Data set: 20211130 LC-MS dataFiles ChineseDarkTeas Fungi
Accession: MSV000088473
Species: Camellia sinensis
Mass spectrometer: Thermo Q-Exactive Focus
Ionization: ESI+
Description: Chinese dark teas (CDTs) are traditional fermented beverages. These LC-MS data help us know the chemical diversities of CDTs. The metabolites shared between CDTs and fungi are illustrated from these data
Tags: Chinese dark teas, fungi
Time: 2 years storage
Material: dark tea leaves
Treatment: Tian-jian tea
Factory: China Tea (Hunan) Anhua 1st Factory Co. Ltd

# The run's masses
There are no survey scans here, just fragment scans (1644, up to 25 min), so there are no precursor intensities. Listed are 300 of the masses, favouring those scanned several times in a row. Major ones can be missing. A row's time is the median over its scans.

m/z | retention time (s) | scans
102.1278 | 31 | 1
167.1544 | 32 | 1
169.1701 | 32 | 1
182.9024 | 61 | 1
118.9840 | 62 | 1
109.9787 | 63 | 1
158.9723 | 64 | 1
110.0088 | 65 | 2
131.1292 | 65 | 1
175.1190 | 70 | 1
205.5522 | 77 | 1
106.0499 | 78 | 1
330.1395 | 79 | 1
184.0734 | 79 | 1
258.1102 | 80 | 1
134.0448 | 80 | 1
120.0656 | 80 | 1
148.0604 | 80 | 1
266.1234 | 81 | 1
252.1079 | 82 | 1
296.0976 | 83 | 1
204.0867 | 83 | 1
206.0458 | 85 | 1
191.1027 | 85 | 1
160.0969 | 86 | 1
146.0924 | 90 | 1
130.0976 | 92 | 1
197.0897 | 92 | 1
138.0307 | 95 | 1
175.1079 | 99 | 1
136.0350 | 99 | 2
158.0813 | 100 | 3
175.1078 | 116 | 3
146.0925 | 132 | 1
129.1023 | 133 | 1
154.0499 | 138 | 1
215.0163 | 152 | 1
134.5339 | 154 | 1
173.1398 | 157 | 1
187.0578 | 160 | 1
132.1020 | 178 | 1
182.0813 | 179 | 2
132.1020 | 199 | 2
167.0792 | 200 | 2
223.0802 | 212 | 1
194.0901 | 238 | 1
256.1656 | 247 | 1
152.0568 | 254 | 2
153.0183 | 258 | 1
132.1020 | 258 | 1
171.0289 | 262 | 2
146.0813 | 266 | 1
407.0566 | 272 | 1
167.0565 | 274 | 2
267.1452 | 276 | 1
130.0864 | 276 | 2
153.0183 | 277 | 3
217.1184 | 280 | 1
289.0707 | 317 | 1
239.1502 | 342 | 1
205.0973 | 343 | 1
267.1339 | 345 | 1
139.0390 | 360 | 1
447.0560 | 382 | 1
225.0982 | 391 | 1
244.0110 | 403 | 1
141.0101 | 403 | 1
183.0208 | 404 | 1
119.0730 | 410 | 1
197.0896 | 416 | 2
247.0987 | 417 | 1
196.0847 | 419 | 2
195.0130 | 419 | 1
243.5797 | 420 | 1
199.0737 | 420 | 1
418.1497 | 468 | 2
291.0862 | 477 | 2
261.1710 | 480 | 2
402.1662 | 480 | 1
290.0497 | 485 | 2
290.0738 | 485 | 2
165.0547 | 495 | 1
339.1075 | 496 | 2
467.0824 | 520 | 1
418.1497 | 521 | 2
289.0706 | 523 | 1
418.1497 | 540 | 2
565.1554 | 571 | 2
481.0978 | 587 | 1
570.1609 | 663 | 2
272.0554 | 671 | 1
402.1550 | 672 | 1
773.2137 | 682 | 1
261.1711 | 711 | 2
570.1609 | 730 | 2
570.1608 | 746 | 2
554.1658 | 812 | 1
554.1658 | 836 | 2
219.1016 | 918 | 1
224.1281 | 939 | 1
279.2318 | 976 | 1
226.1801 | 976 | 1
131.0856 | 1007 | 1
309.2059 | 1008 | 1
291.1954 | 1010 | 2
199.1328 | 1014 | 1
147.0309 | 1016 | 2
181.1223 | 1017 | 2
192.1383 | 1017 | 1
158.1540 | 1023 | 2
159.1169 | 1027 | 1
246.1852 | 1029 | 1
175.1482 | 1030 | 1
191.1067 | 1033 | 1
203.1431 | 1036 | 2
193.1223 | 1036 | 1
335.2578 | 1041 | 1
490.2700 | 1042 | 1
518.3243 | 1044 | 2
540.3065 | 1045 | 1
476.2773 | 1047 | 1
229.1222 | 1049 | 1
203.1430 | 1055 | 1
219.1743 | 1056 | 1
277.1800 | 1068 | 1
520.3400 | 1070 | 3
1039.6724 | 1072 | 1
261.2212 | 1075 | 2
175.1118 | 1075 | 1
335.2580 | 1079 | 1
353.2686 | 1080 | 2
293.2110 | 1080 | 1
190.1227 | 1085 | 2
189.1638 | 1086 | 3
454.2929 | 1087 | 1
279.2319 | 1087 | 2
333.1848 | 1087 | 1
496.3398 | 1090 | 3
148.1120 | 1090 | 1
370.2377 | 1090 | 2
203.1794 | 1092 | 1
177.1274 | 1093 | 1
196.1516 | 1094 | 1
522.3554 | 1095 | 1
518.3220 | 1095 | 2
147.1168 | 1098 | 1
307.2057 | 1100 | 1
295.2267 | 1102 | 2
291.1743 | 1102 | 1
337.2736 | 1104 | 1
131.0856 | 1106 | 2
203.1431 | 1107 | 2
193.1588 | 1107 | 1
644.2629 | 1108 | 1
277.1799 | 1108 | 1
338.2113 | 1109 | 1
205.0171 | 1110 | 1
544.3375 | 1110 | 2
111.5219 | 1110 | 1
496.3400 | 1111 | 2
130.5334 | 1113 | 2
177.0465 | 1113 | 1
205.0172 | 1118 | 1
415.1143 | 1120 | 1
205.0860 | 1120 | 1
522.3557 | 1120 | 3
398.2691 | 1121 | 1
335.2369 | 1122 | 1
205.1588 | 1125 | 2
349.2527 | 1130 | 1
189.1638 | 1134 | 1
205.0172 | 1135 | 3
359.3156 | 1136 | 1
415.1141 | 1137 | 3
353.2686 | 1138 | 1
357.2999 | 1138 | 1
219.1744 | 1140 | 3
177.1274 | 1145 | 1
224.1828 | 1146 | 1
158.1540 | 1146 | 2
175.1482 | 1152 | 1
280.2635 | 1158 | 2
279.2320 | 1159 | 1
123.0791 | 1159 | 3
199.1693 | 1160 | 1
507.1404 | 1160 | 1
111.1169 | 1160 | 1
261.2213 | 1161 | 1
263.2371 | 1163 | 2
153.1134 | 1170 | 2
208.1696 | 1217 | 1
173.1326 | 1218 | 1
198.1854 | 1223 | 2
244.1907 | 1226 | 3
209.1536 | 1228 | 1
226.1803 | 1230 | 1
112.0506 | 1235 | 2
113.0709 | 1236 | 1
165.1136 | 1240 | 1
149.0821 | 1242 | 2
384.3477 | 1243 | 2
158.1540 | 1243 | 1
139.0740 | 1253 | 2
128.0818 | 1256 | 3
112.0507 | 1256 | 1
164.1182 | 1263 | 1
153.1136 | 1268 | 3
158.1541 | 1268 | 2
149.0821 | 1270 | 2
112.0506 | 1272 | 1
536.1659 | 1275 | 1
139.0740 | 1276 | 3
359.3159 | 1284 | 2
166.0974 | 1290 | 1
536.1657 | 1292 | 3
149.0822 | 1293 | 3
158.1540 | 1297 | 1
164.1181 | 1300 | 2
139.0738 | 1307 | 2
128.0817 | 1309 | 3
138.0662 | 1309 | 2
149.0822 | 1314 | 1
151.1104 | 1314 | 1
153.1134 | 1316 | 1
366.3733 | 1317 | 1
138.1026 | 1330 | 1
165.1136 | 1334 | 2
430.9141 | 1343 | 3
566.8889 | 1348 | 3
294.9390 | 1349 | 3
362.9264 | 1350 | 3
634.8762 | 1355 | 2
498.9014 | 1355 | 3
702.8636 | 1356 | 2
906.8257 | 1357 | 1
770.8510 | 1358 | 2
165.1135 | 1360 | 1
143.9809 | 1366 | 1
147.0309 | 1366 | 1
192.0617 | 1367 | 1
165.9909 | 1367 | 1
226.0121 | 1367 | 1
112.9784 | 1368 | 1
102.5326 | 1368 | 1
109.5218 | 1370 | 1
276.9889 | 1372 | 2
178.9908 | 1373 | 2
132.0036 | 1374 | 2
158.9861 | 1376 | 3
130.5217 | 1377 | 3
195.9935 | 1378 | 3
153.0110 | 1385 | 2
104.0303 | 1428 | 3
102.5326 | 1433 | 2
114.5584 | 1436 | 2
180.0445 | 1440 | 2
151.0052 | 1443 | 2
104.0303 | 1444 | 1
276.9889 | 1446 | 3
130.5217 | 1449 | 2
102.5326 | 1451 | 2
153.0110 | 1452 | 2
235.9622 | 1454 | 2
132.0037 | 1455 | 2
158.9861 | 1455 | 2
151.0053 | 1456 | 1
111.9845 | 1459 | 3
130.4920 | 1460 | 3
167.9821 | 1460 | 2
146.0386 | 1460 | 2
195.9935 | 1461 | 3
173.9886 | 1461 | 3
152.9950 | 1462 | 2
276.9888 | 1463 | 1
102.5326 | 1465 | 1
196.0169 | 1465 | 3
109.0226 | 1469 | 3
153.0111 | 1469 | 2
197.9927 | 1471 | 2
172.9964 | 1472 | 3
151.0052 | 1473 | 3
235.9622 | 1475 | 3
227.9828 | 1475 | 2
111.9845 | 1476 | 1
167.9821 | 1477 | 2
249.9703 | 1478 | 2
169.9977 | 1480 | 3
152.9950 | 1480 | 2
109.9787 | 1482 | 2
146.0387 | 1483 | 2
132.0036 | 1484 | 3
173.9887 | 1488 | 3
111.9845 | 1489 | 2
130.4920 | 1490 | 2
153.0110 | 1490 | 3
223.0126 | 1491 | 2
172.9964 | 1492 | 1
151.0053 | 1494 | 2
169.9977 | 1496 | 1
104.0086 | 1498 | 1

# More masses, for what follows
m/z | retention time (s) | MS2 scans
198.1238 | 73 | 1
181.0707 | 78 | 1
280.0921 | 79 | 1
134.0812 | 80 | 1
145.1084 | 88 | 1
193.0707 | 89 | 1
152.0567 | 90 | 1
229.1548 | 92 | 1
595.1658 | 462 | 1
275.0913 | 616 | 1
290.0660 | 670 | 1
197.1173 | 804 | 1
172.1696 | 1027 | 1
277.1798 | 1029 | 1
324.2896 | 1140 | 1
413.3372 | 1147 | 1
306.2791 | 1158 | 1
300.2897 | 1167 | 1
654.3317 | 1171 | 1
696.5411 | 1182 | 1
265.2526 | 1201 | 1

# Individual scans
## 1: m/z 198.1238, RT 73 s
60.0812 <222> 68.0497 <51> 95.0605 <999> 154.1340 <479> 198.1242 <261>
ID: Likely Hercynine, C[N+](C)(C)C(Cc1cnc[nH]1)C(=O)[O-] (C9H15N3O2, [M+H]+). (p = 0.71). Class: Carboxylic acids and derivatives.
Fragment ions: 198.1242 = precursor; 154.1340 = C8H16N3+ (CO2 lost); 95.0605 = C5H7N2+; 68.0497 = C4H6N+; 60.0812 = C3H10N+ protonated trimethylamine
Ranked candidates for C9H15N3O2 [M+H]+: Hercynine, C[N+](C)(C)C(Cc1cnc[nH]1)C(=O)[O-]: 0.71; something else: 0.29

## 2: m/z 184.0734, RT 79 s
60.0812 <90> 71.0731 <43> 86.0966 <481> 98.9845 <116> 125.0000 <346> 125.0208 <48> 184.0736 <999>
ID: C5H15NO4P, seen as [M]+. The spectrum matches Phosphocholine, C[N+](C)(C)CCOP(=O)(O)O (MSI level 2). A positional isomer or stereoisomer could give the same spectrum.
Fragment ions: 184.0736 = precursor; 125.0000 = C2H6O4P+ (C3H9N lost); 98.9845 = H4O4P+ (C5H11N lost); 86.0966 = C5H12N+ (H3PO4 lost); 60.0812 = C3H10N+ protonated trimethylamine

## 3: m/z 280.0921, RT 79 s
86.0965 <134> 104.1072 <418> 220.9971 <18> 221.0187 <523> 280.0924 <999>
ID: Glycero-3-phosphocholine, C[N+](C)(C)CCOP(=O)([O-])OCC(O)CO; C8H20NO6P, [M+Na]+. No standard was run. (p = 0.98).
Fragment ions: 280.0924 = precursor; 221.0187 = C5H11NaO6P+ (C3H9N lost); 104.1072 = C5H14NO+ choline; 86.0965 = C5H12N+
Ranked candidates for C8H20NO6P [M+Na]+: Glycero-3-phosphocholine, C[N+](C)(C)CCOP(=O)([O-])OCC(O)CO: 0.98; something else: 0.02

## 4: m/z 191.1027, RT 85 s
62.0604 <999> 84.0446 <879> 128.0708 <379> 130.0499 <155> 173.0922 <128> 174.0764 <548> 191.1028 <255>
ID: Tentatively n5-(2-hydroxyethyl)-l-glutamine, NC(CCC(=O)NCCO)C(=O)O (C7H14N2O4, [M+H]+). (p = 0.65).
Fragment ions: 191.1028 = precursor; 174.0764 = C7H12NO4+ (NH3 lost); 173.0922 = C7H13N2O3+ (H2O lost); 130.0499 = C5H8NO3+ (C2H7NO lost); 128.0708 = C6H10NO2+ (CH5NO2 lost); 84.0446 = C4H6NO+; 62.0604 = C2H8NO+
Ranked candidates for C7H14N2O4 [M+H]+: n5-(2-hydroxyethyl)-l-glutamine, NC(CCC(=O)NCCO)C(=O)O: 0.65; 2-amino-5-(2-aminoethoxy)-5-oxopentanoic acid, NCCOC(=O)CCC(N)C(=O)O: 0.12; something else: 0.23

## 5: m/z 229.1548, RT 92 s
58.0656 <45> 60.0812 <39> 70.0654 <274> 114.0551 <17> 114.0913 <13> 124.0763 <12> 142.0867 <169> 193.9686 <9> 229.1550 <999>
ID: [M]+ of C11H21N2O3; a weak lead is Tmap, CC(C(=O)N1CCCC1C(=O)[O-])[N+](C)(C)C or something close to it. (p = 0.51). Class: Carboxylic acids and derivatives.
Fragment ions: 229.1550 = precursor; 142.0867 = C7H12NO2+ (C4H9NO lost); 124.0763 = C7H10NO+; 114.0913 = C6H12NO+; 114.0551 = C5H8NO2+; 70.0654 = C4H8N+; 60.0812 = C3H10N+; 58.0656 = C3H8N+
Ranked candidates for C11H20N2O3 [M]+: Tmap, CC(C(=O)N1CCCC1C(=O)[O-])[N+](C)(C)C: 0.44; something else: 0.56

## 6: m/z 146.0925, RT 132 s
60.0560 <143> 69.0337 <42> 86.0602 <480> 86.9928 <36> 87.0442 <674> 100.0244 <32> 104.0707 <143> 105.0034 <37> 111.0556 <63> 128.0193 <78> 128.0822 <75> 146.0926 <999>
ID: [M+H]+ of 4-guanidinobutanoic acid (C5H11N3O2); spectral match. NC(N)=NCCCC(=O)O.
Fragment ions: 146.0926 = precursor; 128.0822 = C5H10N3O+ (H2O lost); 111.0556 = C5H7N2O+ (H2O + NH3 lost); 104.0707 = C4H10NO2+ (CH2N2 lost); 87.0442 = C4H7O2+ (CH5N3 lost); 86.0602 = C4H8NO+ (CH4N2O lost); 69.0337 = C4H5O+ (CH7N3O lost)

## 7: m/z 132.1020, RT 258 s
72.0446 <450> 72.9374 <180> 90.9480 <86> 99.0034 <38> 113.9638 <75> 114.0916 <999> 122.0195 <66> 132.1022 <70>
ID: [M+H]+ of C6H13NO2; a weak lead is 4-hydroxy-N,N-dimethylbutanamide, CN(C)C(=O)CCCO or something close to it. (p = 0.55).
Fragment ions: 132.1022 = precursor; 114.0916 = C6H12NO+ (H2O lost); 72.0446 = C3H6NO+ (C3H8O lost)

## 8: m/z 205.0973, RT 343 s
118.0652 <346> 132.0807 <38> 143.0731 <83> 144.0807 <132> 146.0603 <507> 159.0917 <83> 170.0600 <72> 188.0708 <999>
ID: Level 2: Tryptophan | C11H12N2O2 | [M+H]+ | NC(Cc1c[nH]c2ccccc12)C(=O)O Ambiguous: O=C(O)CNCc1c[nH]c2ccccc12 fits too.
Fragment ions: 188.0708 = C11H10NO2+ (NH3 lost); 170.0600 = C11H8NO+ (H2O + NH3 lost); 159.0917 = C10H11N2+ (CH2O2 lost); 146.0603 = C9H8NO+ (C2H5NO lost); 144.0807 = C10H10N+ (CH3NO2 lost); 132.0807 = C9H10N+ (C2H3NO2 lost); 118.0652 = C8H8N+ (C3H5NO2 lost)

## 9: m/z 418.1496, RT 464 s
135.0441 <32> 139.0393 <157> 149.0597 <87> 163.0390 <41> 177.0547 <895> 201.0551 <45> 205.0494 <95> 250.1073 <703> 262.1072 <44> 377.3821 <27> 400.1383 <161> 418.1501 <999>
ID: Tentative: N-ethyl-2-pyrrolidinone substituted flavan-3-ols (three hydroxy groups on B-ring) (C21H23NO8, [M+H]+), CCN1C(=O)CCC1c1c(O)cc(O)c2c1OC(c1cc(O)c(O)c(O)c1)C(O)C2, or a close isomer.
Fragment ions: 418.1501 = precursor; 250.1073 = C13H16NO4+; 205.0494 = C11H9O4+; 201.0551 = C12H9O3+; 177.0547 = C10H9O3+; 163.0390 = C9H7O3+; 139.0393 = C7H7O3+; 135.0441 = C8H7O2+

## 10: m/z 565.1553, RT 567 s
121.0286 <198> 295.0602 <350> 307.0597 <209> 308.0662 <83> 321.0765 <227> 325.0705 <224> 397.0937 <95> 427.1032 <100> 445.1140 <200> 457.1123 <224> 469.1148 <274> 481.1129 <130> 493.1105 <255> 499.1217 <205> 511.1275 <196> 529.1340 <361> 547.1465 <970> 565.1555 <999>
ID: C26H28O14, [M+H]+: Schaftoside or an isomer (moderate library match). O=c1cc(-c2ccc(O)cc2)oc2c(C3OCC(O)C(O)C3O)c(O)c(C3OC(CO)C(O)C(O)C3O)c(O)c12.
Fragment ions: 565.1555 = precursor; 547.1465 = C26H27O13+ (H2O lost); 529.1340 = C26H25O12+ (2 H2O lost); 481.1129 = C25H21O10+; 469.1148 = C24H21O10+; 457.1123 = C23H21O10+; 445.1140 = C22H21O10+; 427.1032 = C22H19O9+; 325.0705 = C18H13O6+; 321.0765 = C19H13O5+; 307.0597 = C18H11O5+; 295.0602 = C17H11O5+; 121.0286 = C7H5O2+

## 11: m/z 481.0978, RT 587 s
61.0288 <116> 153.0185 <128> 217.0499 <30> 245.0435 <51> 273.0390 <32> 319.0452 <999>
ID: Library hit: Myricetin-3-O-galactoside; C21H20O13; [M+H]+; Oc1cc(O)cc2oc(-c3cc(O)c(O)c(O)c3)c(OC3OC(CO)C(O)C(O)C3O)c(=O)c12. Isomers are not excluded.
Fragment ions: 319.0452 = C15H11O8+; 273.0390 = C14H9O6+; 217.0499 = C12H9O4+; 153.0185 = C7H5O4+; 61.0288 = C2H5O2+

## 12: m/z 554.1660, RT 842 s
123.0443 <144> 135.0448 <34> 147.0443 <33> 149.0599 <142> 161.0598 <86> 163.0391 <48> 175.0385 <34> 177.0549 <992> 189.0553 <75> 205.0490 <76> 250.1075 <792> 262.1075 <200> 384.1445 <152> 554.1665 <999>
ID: [M+H]+ of C28H27NO11. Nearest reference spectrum Purines I-IV gallate, CCN1C(=O)CCC1c1c(O)cc(O)c2c1OC(c1ccc(O)c(O)c1)C(OC(=O)c1cc(O)c(O)c(O)c1)C2; the fit is partial, so an isomer is as likely.
Fragment ions: 554.1665 = precursor; 384.1445 = C21H22NO6+; 262.1075 = C14H16NO4+; 250.1075 = C13H16NO4+; 205.0490 = C11H9O4+; 189.0553 = C11H9O3+; 177.0549 = C10H9O3+; 123.0443 = C7H7O2+

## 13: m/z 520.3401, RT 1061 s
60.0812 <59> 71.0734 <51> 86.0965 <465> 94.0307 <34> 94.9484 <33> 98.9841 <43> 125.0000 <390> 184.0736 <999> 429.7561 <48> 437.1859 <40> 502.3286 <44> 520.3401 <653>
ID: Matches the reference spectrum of LPC 18:2: C26H50NO7P, ion [M+H]+.
Fragment ions: 520.3401 = precursor; 184.0736 = C5H15NO4P+; 125.0000 = C2H6O4P+; 98.9841 = H4O4P+; 86.0965 = C5H12N+

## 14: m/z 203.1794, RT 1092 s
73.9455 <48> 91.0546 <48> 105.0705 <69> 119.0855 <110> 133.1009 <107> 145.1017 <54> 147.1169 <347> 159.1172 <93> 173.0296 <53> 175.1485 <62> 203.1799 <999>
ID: Tentatively 2,6-di-tert-butyl-4-methylphenol, Cc1cc(C(C)(C)C)c(O)c(C(C)(C)C)c1 (C15H24O, [M+H-H2O]+). (p = 0.55).
Fragment ions: 203.1799 = precursor; 175.1485 = C13H19+ (C2H4 lost); 159.1172 = C12H15+ (C3H8 lost); 147.1169 = C11H15+ (C4H8 lost); 145.1017 = C11H13+ (C4H10 lost); 133.1009 = C10H13+ (C5H10 lost); 119.0855 = C9H11+ (C6H12 lost); 105.0705 = C8H9+ (C7H14 lost); 91.0546 = C7H7+
Ranked candidates for C15H24O [M+H-H2O]+: 2,6-di-tert-butyl-4-methylphenol, Cc1cc(C(C)(C)C)c(O)c(C(C)(C)C)c1: 0.55; something else: 0.45

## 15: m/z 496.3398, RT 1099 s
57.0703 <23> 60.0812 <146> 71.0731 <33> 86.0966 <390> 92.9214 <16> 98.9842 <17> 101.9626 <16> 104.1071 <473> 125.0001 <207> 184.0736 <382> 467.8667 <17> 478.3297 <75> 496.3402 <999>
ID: Level 3: LPC 16:0 | C24H50NO7P | [M+H]+. Branching and the place of the chain on the backbone are not determined.
Fragment ions: 496.3402 = precursor; 478.3297 = C24H49NO6P+ (H2O lost); 184.0736 = C5H15NO4P+; 125.0001 = C2H6O4P+; 104.1071 = C5H14NO+; 86.0966 = C5H12N+; 60.0812 = C3H10N+; 57.0703 = C4H9+

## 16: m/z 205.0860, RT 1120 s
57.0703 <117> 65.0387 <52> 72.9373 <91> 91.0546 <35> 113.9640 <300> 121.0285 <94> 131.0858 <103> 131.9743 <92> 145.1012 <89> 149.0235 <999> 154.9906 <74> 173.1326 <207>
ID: Likely Monobutyl phthalate, CCCCOC(=O)c1ccccc1C(=O)O (C12H14O4, [M+H-H2O]+). (p = 0.71).
Fragment ions: 149.0235 = C8H5O3+ (C4H8 lost); 131.0858 = C10H11+ (C2H2O3 lost); 121.0285 = C7H5O2+ (C5H8O lost); 65.0387 = C5H5+; 57.0703 = C4H9+
Ranked candidates for C12H14O4 [M+H-H2O]+: Monobutyl phthalate, CCCCOC(=O)c1ccccc1C(=O)O: 0.71; something else: 0.29

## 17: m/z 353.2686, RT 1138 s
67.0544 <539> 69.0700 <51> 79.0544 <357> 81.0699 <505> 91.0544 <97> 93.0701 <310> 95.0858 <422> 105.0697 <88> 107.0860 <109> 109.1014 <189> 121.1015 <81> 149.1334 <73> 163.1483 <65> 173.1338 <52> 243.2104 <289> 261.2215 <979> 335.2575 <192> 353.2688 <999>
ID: Probably MG 18:3, C21H36O4, as [M+H]+. (p = 0.89).
Fragment ions: 353.2688 = precursor; 261.2215 = C18H29O+ (C3H8O3 lost); 243.2104 = C18H27+; 163.1483 = C12H19+; 149.1334 = C11H17+; 121.1015 = C9H13+; 109.1014 = C8H13+; 107.0860 = C8H11+; 105.0697 = C8H9+; 95.0858 = C7H11+; 93.0701 = C7H9+; 91.0544 = C7H7+; 81.0699 = C6H9+; 79.0544 = C6H7+; 69.0700 = C5H9+; 67.0544 = C5H7+

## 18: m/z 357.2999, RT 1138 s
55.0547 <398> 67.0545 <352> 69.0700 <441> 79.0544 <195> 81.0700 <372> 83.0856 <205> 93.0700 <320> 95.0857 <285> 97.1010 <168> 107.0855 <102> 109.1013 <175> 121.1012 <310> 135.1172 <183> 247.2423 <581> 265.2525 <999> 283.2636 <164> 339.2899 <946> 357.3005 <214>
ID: [M+H]+ of MG 18:1, C21H40O4; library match, given at the level the spectrum supports. The chain is known only by its carbons and double bonds.
Fragment ions: 357.3005 = precursor; 339.2899 = C21H39O3+ (H2O lost); 283.2636 = C18H35O2+ (C3H6O2 lost); 265.2525 = C18H33O+ (C3H8O3 lost); 247.2423 = C18H31+; 135.1172 = C10H15+; 121.1012 = C9H13+; 109.1013 = C8H13+; 107.0855 = C8H11+; 97.1010 = C7H13+; 95.0857 = C7H11+; 93.0700 = C7H9+; 83.0856 = C6H11+; 81.0700 = C6H9+; 79.0544 = C6H7+; 69.0700 = C5H9+; 67.0545 = C5H7+; 55.0547 = C4H7+

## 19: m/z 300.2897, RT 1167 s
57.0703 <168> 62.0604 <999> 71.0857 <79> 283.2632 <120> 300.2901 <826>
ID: C18H37NO2, seen as [M+H]+. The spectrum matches Palmitoylethanolamide, CCCCCCCCCCCCCCCC(=O)NCCO (MSI level 2). In shorthand, NAE 16:0. Branching and double-bond position are not determined by this spectrum.
Fragment ions: 300.2901 = precursor; 283.2632 = C18H35O2+ (NH3 lost); 71.0857 = C5H11+; 62.0604 = C2H8NO+; 57.0703 = C4H9+

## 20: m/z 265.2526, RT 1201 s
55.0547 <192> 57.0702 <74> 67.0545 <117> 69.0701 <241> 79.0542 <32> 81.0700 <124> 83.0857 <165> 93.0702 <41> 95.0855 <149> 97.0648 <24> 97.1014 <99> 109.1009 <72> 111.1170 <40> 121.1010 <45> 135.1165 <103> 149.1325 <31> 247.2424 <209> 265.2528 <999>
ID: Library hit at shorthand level: FA 18:1 | C18H34O2 | [M+H-H2O]+. The chain is known only by its carbons and double bonds.
Fragment ions: 265.2528 = precursor; 247.2424 = C18H31+ (H2O lost); 149.1325 = C11H17+; 135.1165 = C10H15+; 121.1010 = C9H13+; 111.1170 = C8H15+; 109.1009 = C8H13+; 97.1014 = C7H13+; 97.0648 = C6H9O+; 95.0855 = C7H11+; 93.0702 = C7H9+; 83.0857 = C6H11+; 81.0700 = C6H9+; 79.0542 = C6H7+; 69.0701 = C5H9+; 67.0545 = C5H7+; 57.0702 = C4H9+; 55.0547 = C4H7+

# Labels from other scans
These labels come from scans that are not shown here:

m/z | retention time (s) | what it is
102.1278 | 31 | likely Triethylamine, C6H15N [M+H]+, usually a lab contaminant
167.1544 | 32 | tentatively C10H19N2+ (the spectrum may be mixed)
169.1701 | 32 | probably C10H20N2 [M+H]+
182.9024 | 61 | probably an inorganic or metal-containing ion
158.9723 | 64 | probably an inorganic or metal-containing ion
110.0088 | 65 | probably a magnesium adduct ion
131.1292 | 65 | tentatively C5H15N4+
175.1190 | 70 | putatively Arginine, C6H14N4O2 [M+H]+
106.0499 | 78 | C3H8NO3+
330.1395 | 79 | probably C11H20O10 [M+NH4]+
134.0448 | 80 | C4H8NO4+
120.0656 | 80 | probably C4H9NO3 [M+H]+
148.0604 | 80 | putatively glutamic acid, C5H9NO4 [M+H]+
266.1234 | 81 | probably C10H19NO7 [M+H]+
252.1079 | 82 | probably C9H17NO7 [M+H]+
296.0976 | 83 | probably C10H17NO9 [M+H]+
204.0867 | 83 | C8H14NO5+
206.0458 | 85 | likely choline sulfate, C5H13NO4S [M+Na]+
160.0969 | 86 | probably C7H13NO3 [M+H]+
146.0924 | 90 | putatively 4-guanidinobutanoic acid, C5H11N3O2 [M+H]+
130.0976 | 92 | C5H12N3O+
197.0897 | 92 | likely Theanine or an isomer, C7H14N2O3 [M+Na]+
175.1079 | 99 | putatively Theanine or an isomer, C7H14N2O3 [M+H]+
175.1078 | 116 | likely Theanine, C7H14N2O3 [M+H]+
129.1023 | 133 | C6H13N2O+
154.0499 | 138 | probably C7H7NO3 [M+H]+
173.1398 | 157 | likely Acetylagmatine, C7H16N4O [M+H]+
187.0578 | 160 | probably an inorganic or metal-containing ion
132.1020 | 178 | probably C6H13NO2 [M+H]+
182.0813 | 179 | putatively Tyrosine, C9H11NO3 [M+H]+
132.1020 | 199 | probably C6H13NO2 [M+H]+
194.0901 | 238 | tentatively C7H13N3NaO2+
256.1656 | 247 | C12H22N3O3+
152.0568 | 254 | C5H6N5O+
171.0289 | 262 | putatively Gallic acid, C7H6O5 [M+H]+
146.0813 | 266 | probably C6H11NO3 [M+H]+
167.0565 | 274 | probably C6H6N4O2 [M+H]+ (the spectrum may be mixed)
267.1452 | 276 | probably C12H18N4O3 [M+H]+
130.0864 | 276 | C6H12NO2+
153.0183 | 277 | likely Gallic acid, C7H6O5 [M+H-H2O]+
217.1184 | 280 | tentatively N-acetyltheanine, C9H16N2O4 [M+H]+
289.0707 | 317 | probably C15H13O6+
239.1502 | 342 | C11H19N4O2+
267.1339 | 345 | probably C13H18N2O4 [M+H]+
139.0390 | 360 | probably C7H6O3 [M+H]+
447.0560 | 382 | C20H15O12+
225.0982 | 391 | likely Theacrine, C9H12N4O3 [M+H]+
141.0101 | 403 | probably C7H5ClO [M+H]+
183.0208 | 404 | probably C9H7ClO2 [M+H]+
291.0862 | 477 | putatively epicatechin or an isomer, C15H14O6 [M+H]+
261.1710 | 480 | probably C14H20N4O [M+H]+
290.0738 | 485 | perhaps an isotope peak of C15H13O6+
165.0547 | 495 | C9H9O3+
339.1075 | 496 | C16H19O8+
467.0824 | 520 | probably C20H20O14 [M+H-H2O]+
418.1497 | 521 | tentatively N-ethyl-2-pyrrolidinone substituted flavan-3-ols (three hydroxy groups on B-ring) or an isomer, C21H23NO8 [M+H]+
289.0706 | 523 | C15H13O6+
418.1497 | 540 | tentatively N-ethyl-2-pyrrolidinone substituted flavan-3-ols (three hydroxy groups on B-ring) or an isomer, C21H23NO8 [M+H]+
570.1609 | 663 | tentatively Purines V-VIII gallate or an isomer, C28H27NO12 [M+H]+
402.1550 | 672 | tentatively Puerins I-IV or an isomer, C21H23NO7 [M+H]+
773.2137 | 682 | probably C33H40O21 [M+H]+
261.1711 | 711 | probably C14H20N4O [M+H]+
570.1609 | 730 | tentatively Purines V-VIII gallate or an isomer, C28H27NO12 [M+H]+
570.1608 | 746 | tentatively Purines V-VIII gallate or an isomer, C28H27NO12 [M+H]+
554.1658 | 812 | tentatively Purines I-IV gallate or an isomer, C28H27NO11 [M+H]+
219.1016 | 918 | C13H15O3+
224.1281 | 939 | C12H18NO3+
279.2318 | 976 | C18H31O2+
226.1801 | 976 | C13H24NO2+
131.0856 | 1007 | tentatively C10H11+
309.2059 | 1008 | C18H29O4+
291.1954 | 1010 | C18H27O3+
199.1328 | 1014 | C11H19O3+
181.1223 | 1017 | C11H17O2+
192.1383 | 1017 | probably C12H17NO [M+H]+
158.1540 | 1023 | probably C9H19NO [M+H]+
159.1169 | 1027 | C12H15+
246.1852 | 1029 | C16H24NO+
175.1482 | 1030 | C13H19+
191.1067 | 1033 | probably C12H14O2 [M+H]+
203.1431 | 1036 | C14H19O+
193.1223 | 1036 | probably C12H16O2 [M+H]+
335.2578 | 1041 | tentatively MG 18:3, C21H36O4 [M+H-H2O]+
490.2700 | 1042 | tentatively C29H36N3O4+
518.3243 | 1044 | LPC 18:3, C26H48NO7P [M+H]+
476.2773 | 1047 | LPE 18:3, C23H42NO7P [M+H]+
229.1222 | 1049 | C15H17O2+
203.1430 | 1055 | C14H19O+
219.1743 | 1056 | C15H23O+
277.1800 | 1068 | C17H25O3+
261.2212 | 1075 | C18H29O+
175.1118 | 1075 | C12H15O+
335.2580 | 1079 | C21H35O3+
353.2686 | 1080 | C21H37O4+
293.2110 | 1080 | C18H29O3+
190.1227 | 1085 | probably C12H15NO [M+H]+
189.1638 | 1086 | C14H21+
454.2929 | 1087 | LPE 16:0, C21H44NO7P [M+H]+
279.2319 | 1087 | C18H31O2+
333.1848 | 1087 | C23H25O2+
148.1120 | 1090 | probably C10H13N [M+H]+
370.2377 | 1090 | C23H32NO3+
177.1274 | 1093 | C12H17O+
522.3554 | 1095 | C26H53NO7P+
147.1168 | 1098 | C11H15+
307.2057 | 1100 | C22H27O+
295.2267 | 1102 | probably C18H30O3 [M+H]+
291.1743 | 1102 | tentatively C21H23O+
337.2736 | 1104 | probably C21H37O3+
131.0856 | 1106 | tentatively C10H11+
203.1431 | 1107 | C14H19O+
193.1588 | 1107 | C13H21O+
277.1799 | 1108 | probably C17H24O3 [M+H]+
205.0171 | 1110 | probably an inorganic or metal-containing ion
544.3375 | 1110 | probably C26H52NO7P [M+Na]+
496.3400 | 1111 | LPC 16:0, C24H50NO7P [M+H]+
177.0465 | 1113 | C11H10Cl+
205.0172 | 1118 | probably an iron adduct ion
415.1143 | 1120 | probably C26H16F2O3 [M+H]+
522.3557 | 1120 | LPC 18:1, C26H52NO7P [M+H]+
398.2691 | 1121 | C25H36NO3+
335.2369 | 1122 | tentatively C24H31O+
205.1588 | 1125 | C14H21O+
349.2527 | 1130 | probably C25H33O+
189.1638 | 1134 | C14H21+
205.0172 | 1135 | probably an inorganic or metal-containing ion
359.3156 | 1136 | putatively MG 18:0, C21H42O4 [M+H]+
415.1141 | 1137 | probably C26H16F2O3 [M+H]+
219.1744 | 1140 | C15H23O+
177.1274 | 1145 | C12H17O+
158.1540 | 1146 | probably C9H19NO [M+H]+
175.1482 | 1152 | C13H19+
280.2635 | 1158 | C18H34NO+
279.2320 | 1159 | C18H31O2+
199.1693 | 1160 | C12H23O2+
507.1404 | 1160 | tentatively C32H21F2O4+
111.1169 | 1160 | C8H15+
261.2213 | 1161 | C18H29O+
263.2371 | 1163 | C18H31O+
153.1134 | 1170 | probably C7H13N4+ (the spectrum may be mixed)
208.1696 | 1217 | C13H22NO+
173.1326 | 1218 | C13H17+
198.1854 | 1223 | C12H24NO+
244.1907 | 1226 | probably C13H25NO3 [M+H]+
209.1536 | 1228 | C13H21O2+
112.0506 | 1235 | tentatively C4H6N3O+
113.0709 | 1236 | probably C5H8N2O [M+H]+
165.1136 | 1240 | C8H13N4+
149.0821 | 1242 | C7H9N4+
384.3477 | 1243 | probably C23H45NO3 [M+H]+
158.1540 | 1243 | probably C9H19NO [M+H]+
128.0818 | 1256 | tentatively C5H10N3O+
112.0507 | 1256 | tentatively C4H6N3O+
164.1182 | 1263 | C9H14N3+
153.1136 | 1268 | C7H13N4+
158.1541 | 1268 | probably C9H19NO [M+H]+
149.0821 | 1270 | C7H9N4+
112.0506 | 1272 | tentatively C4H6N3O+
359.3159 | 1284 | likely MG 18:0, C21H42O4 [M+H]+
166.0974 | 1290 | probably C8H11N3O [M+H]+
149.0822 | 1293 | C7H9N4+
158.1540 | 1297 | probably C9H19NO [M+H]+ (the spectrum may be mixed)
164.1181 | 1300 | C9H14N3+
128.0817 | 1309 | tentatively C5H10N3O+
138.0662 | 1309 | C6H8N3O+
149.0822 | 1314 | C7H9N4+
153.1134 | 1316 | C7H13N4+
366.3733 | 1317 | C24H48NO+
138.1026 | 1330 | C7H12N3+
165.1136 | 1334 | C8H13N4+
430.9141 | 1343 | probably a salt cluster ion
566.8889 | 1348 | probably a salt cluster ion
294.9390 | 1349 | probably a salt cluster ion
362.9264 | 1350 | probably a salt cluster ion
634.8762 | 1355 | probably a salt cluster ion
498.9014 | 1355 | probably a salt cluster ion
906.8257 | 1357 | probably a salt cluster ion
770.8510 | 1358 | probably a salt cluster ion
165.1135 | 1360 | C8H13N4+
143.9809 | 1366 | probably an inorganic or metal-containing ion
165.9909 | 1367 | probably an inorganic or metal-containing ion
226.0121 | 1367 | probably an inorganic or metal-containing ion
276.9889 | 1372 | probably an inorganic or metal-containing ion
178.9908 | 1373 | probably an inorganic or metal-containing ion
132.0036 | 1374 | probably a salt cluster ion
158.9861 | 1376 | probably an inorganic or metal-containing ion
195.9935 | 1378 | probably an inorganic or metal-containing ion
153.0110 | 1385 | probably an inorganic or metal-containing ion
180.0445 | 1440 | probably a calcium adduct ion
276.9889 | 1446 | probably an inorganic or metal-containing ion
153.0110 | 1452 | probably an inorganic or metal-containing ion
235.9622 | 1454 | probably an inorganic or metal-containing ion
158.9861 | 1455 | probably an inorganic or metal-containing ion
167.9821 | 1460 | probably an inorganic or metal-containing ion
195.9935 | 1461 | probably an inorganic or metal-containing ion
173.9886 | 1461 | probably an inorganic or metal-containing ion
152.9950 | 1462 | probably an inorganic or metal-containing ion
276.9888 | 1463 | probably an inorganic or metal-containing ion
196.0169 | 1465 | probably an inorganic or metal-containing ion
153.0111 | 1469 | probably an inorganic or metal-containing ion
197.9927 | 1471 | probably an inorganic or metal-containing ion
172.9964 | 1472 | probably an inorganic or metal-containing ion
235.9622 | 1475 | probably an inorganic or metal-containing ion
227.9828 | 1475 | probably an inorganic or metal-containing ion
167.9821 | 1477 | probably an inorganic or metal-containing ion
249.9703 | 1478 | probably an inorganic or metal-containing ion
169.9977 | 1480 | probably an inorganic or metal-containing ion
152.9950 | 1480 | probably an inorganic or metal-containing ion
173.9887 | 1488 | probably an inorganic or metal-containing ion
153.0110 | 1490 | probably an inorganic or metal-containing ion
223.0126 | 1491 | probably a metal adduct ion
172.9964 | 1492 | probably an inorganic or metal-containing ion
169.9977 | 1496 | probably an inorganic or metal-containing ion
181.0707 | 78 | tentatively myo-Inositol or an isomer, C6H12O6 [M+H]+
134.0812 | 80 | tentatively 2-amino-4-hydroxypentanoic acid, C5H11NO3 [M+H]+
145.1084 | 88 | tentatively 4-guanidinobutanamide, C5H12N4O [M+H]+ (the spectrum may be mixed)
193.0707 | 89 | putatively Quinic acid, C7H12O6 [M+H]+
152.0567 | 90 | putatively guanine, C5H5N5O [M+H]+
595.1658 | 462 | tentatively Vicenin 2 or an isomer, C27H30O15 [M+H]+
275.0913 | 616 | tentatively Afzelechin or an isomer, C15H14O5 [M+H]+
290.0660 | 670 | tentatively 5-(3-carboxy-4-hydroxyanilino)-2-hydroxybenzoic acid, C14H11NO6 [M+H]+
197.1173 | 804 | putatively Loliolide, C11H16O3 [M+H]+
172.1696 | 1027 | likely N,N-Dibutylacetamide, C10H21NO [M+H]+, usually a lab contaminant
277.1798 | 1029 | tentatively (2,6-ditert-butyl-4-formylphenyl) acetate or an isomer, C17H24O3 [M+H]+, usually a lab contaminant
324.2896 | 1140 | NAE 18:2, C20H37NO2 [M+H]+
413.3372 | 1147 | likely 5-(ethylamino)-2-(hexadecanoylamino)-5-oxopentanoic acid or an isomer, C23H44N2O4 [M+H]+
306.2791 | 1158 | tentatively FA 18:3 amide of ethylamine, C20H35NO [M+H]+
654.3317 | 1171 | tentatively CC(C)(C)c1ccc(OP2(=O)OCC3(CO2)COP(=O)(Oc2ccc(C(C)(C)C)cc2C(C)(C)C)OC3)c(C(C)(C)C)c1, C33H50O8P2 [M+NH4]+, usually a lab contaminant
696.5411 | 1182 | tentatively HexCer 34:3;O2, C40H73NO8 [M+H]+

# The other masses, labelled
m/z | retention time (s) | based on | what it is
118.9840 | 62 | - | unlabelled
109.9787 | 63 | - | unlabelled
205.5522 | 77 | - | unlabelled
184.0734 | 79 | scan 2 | putatively Phosphocholine, C5H15NO4P [M]+
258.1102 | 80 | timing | probably [M+H]+ of the molecule that gives 280.0921 (Glycero-3-phosphocholine)
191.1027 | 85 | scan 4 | tentatively n5-(2-hydroxyethyl)-l-glutamine, C7H14N2O4 [M+H]+
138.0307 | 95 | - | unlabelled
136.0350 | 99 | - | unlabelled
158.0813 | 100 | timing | probably [M+H-NH3]+ of the molecule that gives 175.1079 (putatively Theanine or an isomer)
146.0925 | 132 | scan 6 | putatively 4-guanidinobutanoic acid, C5H11N3O2 [M+H]+
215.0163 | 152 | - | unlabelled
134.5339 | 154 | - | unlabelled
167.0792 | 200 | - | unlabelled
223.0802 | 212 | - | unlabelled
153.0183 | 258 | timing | probably [M+H-H2O]+ of the molecule that gives 171.0289 (putatively Gallic acid)
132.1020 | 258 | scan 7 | tentatively 4-hydroxy-N,N-dimethylbutanamide or an isomer, C6H13NO2 [M+H]+
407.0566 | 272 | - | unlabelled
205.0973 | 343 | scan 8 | putatively Tryptophan or an isomer, C11H12N2O2 [M+H]+
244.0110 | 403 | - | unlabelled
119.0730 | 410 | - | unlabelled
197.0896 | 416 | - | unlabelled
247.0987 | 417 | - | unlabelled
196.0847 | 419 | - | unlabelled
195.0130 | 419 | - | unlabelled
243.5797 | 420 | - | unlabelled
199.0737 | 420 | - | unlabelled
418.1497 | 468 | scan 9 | tentatively N-ethyl-2-pyrrolidinone substituted flavan-3-ols (three hydroxy groups on B-ring) or an isomer, C21H23NO8 [M+H]+
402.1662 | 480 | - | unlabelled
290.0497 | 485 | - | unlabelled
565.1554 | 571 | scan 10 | tentatively Schaftoside or an isomer, C26H28O14 [M+H]+
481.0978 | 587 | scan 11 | putatively Myricetin-3-O-galactoside or an isomer, C21H20O13 [M+H]+
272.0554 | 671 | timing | probably [M+H-H2O]+ of the molecule that gives 290.0660 (C14H11NO6)
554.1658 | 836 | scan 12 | tentatively Purines I-IV gallate or an isomer, C28H27NO11 [M+H]+
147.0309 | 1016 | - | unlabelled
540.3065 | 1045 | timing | probably [M+Na]+ of the molecule that gives 518.3243 (LPC 18:3)
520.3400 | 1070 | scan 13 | putatively LPC 18:2, C26H50NO7P [M+H]+
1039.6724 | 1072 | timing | probably [2M+H]+ of the molecule that gives 520.3400 (putatively LPC 18:2)
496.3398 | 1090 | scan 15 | LPC 16:0, C24H50NO7P [M+H]+
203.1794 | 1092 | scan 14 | tentatively 2,6-di-tert-butyl-4-methylphenol, C15H24O [M+H-H2O]+, usually a lab contaminant
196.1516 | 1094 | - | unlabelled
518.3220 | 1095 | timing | probably [M+Na]+ of the molecule that gives 496.3398 (LPC 16:0)
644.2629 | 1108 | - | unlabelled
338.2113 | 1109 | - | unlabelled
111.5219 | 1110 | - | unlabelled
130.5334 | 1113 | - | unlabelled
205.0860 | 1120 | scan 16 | likely Monobutyl phthalate, C12H14O4 [M+H-H2O]+, usually a lab contaminant
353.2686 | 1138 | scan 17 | likely MG 18:3, C21H36O4 [M+H]+
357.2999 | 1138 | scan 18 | putatively MG 18:1, C21H40O4 [M+H]+
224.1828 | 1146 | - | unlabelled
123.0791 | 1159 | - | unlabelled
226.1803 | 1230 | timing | probably [M+H-H2O]+ of the molecule that gives 244.1907 (C13H25NO3)
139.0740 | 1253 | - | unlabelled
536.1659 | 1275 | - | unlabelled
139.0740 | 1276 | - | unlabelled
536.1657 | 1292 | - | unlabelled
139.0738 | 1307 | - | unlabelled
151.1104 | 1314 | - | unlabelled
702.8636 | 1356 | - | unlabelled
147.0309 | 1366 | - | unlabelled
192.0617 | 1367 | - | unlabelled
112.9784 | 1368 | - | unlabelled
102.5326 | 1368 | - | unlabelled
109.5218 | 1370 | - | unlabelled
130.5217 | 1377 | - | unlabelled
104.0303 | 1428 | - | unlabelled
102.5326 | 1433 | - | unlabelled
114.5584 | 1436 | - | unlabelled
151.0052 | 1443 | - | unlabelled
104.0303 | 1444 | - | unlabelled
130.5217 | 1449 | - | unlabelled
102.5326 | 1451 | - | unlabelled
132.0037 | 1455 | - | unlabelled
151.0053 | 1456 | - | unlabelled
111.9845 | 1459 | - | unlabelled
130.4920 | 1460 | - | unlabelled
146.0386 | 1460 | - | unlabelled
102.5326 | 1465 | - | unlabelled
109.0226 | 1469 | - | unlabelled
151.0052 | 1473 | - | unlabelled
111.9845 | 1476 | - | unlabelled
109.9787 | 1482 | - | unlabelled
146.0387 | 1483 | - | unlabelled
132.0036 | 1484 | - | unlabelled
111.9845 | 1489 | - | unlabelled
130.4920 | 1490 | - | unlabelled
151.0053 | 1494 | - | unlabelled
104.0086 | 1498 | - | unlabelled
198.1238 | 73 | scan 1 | likely Hercynine, C9H15N3O2 [M+H]+
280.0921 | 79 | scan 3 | Glycero-3-phosphocholine, C8H20NO6P [M+Na]+
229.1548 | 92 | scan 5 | tentatively Tmap or an isomer, C11H21N2O3 [M]+
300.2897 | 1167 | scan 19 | putatively Palmitoylethanolamide or an isomer, C18H37NO2 [M+H]+
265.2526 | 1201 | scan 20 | putatively FA 18:1, C18H34O2 [M+H-H2O]+

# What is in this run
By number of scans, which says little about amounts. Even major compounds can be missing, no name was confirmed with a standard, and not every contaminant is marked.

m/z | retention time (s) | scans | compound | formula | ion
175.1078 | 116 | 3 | likely Theanine | C7H14N2O3 | [M+H]+
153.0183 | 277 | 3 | likely Gallic acid | C7H6O5 | [M+H-H2O]+
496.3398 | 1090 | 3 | LPC 16:0 | C24H50NO7P | [M+H]+
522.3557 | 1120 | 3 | LPC 18:1 | C26H52NO7P | [M+H]+
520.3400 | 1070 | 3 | putatively LPC 18:2 | C26H50NO7P | [M+H]+
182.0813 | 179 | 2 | putatively Tyrosine | C9H11NO3 | [M+H]+
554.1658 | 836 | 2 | tentatively Purines I-IV gallate or an isomer | C28H27NO11 | [M+H]+
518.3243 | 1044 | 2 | LPC 18:3 | C26H48NO7P | [M+H]+
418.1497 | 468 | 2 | tentatively N-ethyl-2-pyrrolidinone substituted flavan-3-ols (three hydroxy groups on B-ring) or an isomer | C21H23NO8 | [M+H]+
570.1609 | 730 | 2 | tentatively Purines V-VIII gallate or an isomer | C28H27NO12 | [M+H]+
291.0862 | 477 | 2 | putatively epicatechin or an isomer | C15H14O6 | [M+H]+
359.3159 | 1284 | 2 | likely MG 18:0 | C21H42O4 | [M+H]+
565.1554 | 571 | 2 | tentatively Schaftoside or an isomer | C26H28O14 | [M+H]+
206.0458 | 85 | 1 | likely choline sulfate | C5H13NO4S | [M+Na]+
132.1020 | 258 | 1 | tentatively 4-hydroxy-N,N-dimethylbutanamide or an isomer | C6H13NO2 | [M+H]+
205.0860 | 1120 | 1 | likely Monobutyl phthalate, usually a lab contaminant | C12H14O4 | [M+H-H2O]+
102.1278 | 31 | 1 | likely Triethylamine, usually a lab contaminant | C6H15N | [M+H]+
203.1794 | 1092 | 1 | tentatively 2,6-di-tert-butyl-4-methylphenol, usually a lab contaminant | C15H24O | [M+H-H2O]+
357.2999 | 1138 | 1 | putatively MG 18:1 | C21H40O4 | [M+H]+
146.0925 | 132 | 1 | putatively 4-guanidinobutanoic acid | C5H11N3O2 | [M+H]+
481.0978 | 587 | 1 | putatively Myricetin-3-O-galactoside or an isomer | C21H20O13 | [M+H]+
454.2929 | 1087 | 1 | LPE 16:0 | C21H44NO7P | [M+H]+
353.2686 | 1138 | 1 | likely MG 18:3 | C21H36O4 | [M+H]+
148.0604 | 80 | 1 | putatively glutamic acid | C5H9NO4 | [M+H]+
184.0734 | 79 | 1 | putatively Phosphocholine | C5H15NO4P | [M]+
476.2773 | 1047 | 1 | LPE 18:3 | C23H42NO7P | [M+H]+
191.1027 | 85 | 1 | tentatively n5-(2-hydroxyethyl)-l-glutamine | C7H14N2O4 | [M+H]+
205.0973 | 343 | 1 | putatively Tryptophan or an isomer | C11H12N2O2 | [M+H]+
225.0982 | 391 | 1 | likely Theacrine | C9H12N4O3 | [M+H]+
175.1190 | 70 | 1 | putatively Arginine | C6H14N4O2 | [M+H]+
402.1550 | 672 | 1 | tentatively Puerins I-IV or an isomer | C21H23NO7 | [M+H]+
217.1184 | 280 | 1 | tentatively N-acetyltheanine | C9H16N2O4 | [M+H]+
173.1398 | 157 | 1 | likely Acetylagmatine | C7H16N4O | [M+H]+
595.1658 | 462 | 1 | tentatively Vicenin 2 or an isomer | C27H30O15 | [M+H]+
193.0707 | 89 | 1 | putatively Quinic acid | C7H12O6 | [M+H]+
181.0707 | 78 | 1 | tentatively myo-Inositol or an isomer | C6H12O6 | [M+H]+
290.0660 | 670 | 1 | tentatively 5-(3-carboxy-4-hydroxyanilino)-2-hydroxybenzoic acid | C14H11NO6 | [M+H]+
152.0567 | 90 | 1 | putatively guanine | C5H5N5O | [M+H]+
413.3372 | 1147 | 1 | likely 5-(ethylamino)-2-(hexadecanoylamino)-5-oxopentanoic acid or an isomer | C23H44N2O4 | [M+H]+
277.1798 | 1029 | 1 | tentatively (2,6-ditert-butyl-4-formylphenyl) acetate or an isomer, usually a lab contaminant | C17H24O3 | [M+H]+
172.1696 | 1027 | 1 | likely N,N-Dibutylacetamide, usually a lab contaminant | C10H21NO | [M+H]+
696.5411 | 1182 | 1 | tentatively HexCer 34:3;O2 | C40H73NO8 | [M+H]+
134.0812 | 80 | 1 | tentatively 2-amino-4-hydroxypentanoic acid | C5H11NO3 | [M+H]+
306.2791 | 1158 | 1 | tentatively FA 18:3 amide of ethylamine | C20H35NO | [M+H]+
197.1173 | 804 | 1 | putatively Loliolide | C11H16O3 | [M+H]+
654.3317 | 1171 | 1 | tentatively CC(C)(C)c1ccc(OP2(=O)OCC3(CO2)COP(=O)(Oc2ccc(C(C)(C)C)cc2C(C)(C)C)OC3)c(C(C)(C)C)c1, usually a lab contaminant | C33H50O8P2 | [M+NH4]+
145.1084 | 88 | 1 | tentatively 4-guanidinobutanamide (the spectrum may be mixed) | C5H12N4O | [M+H]+
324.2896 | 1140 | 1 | NAE 18:2 | C20H37NO2 | [M+H]+
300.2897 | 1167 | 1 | putatively Palmitoylethanolamide or an isomer | C18H37NO2 | [M+H]+
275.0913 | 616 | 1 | tentatively Afzelechin or an isomer | C15H14O5 | [M+H]+
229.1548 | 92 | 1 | tentatively Tmap or an isomer | C11H21N2O3 | [M]+
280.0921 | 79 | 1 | Glycero-3-phosphocholine | C8H20NO6P | [M+Na]+
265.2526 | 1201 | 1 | putatively FA 18:1 | C18H34O2 | [M+H-H2O]+
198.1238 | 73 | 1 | likely Hercynine | C9H15N3O2 | [M+H]+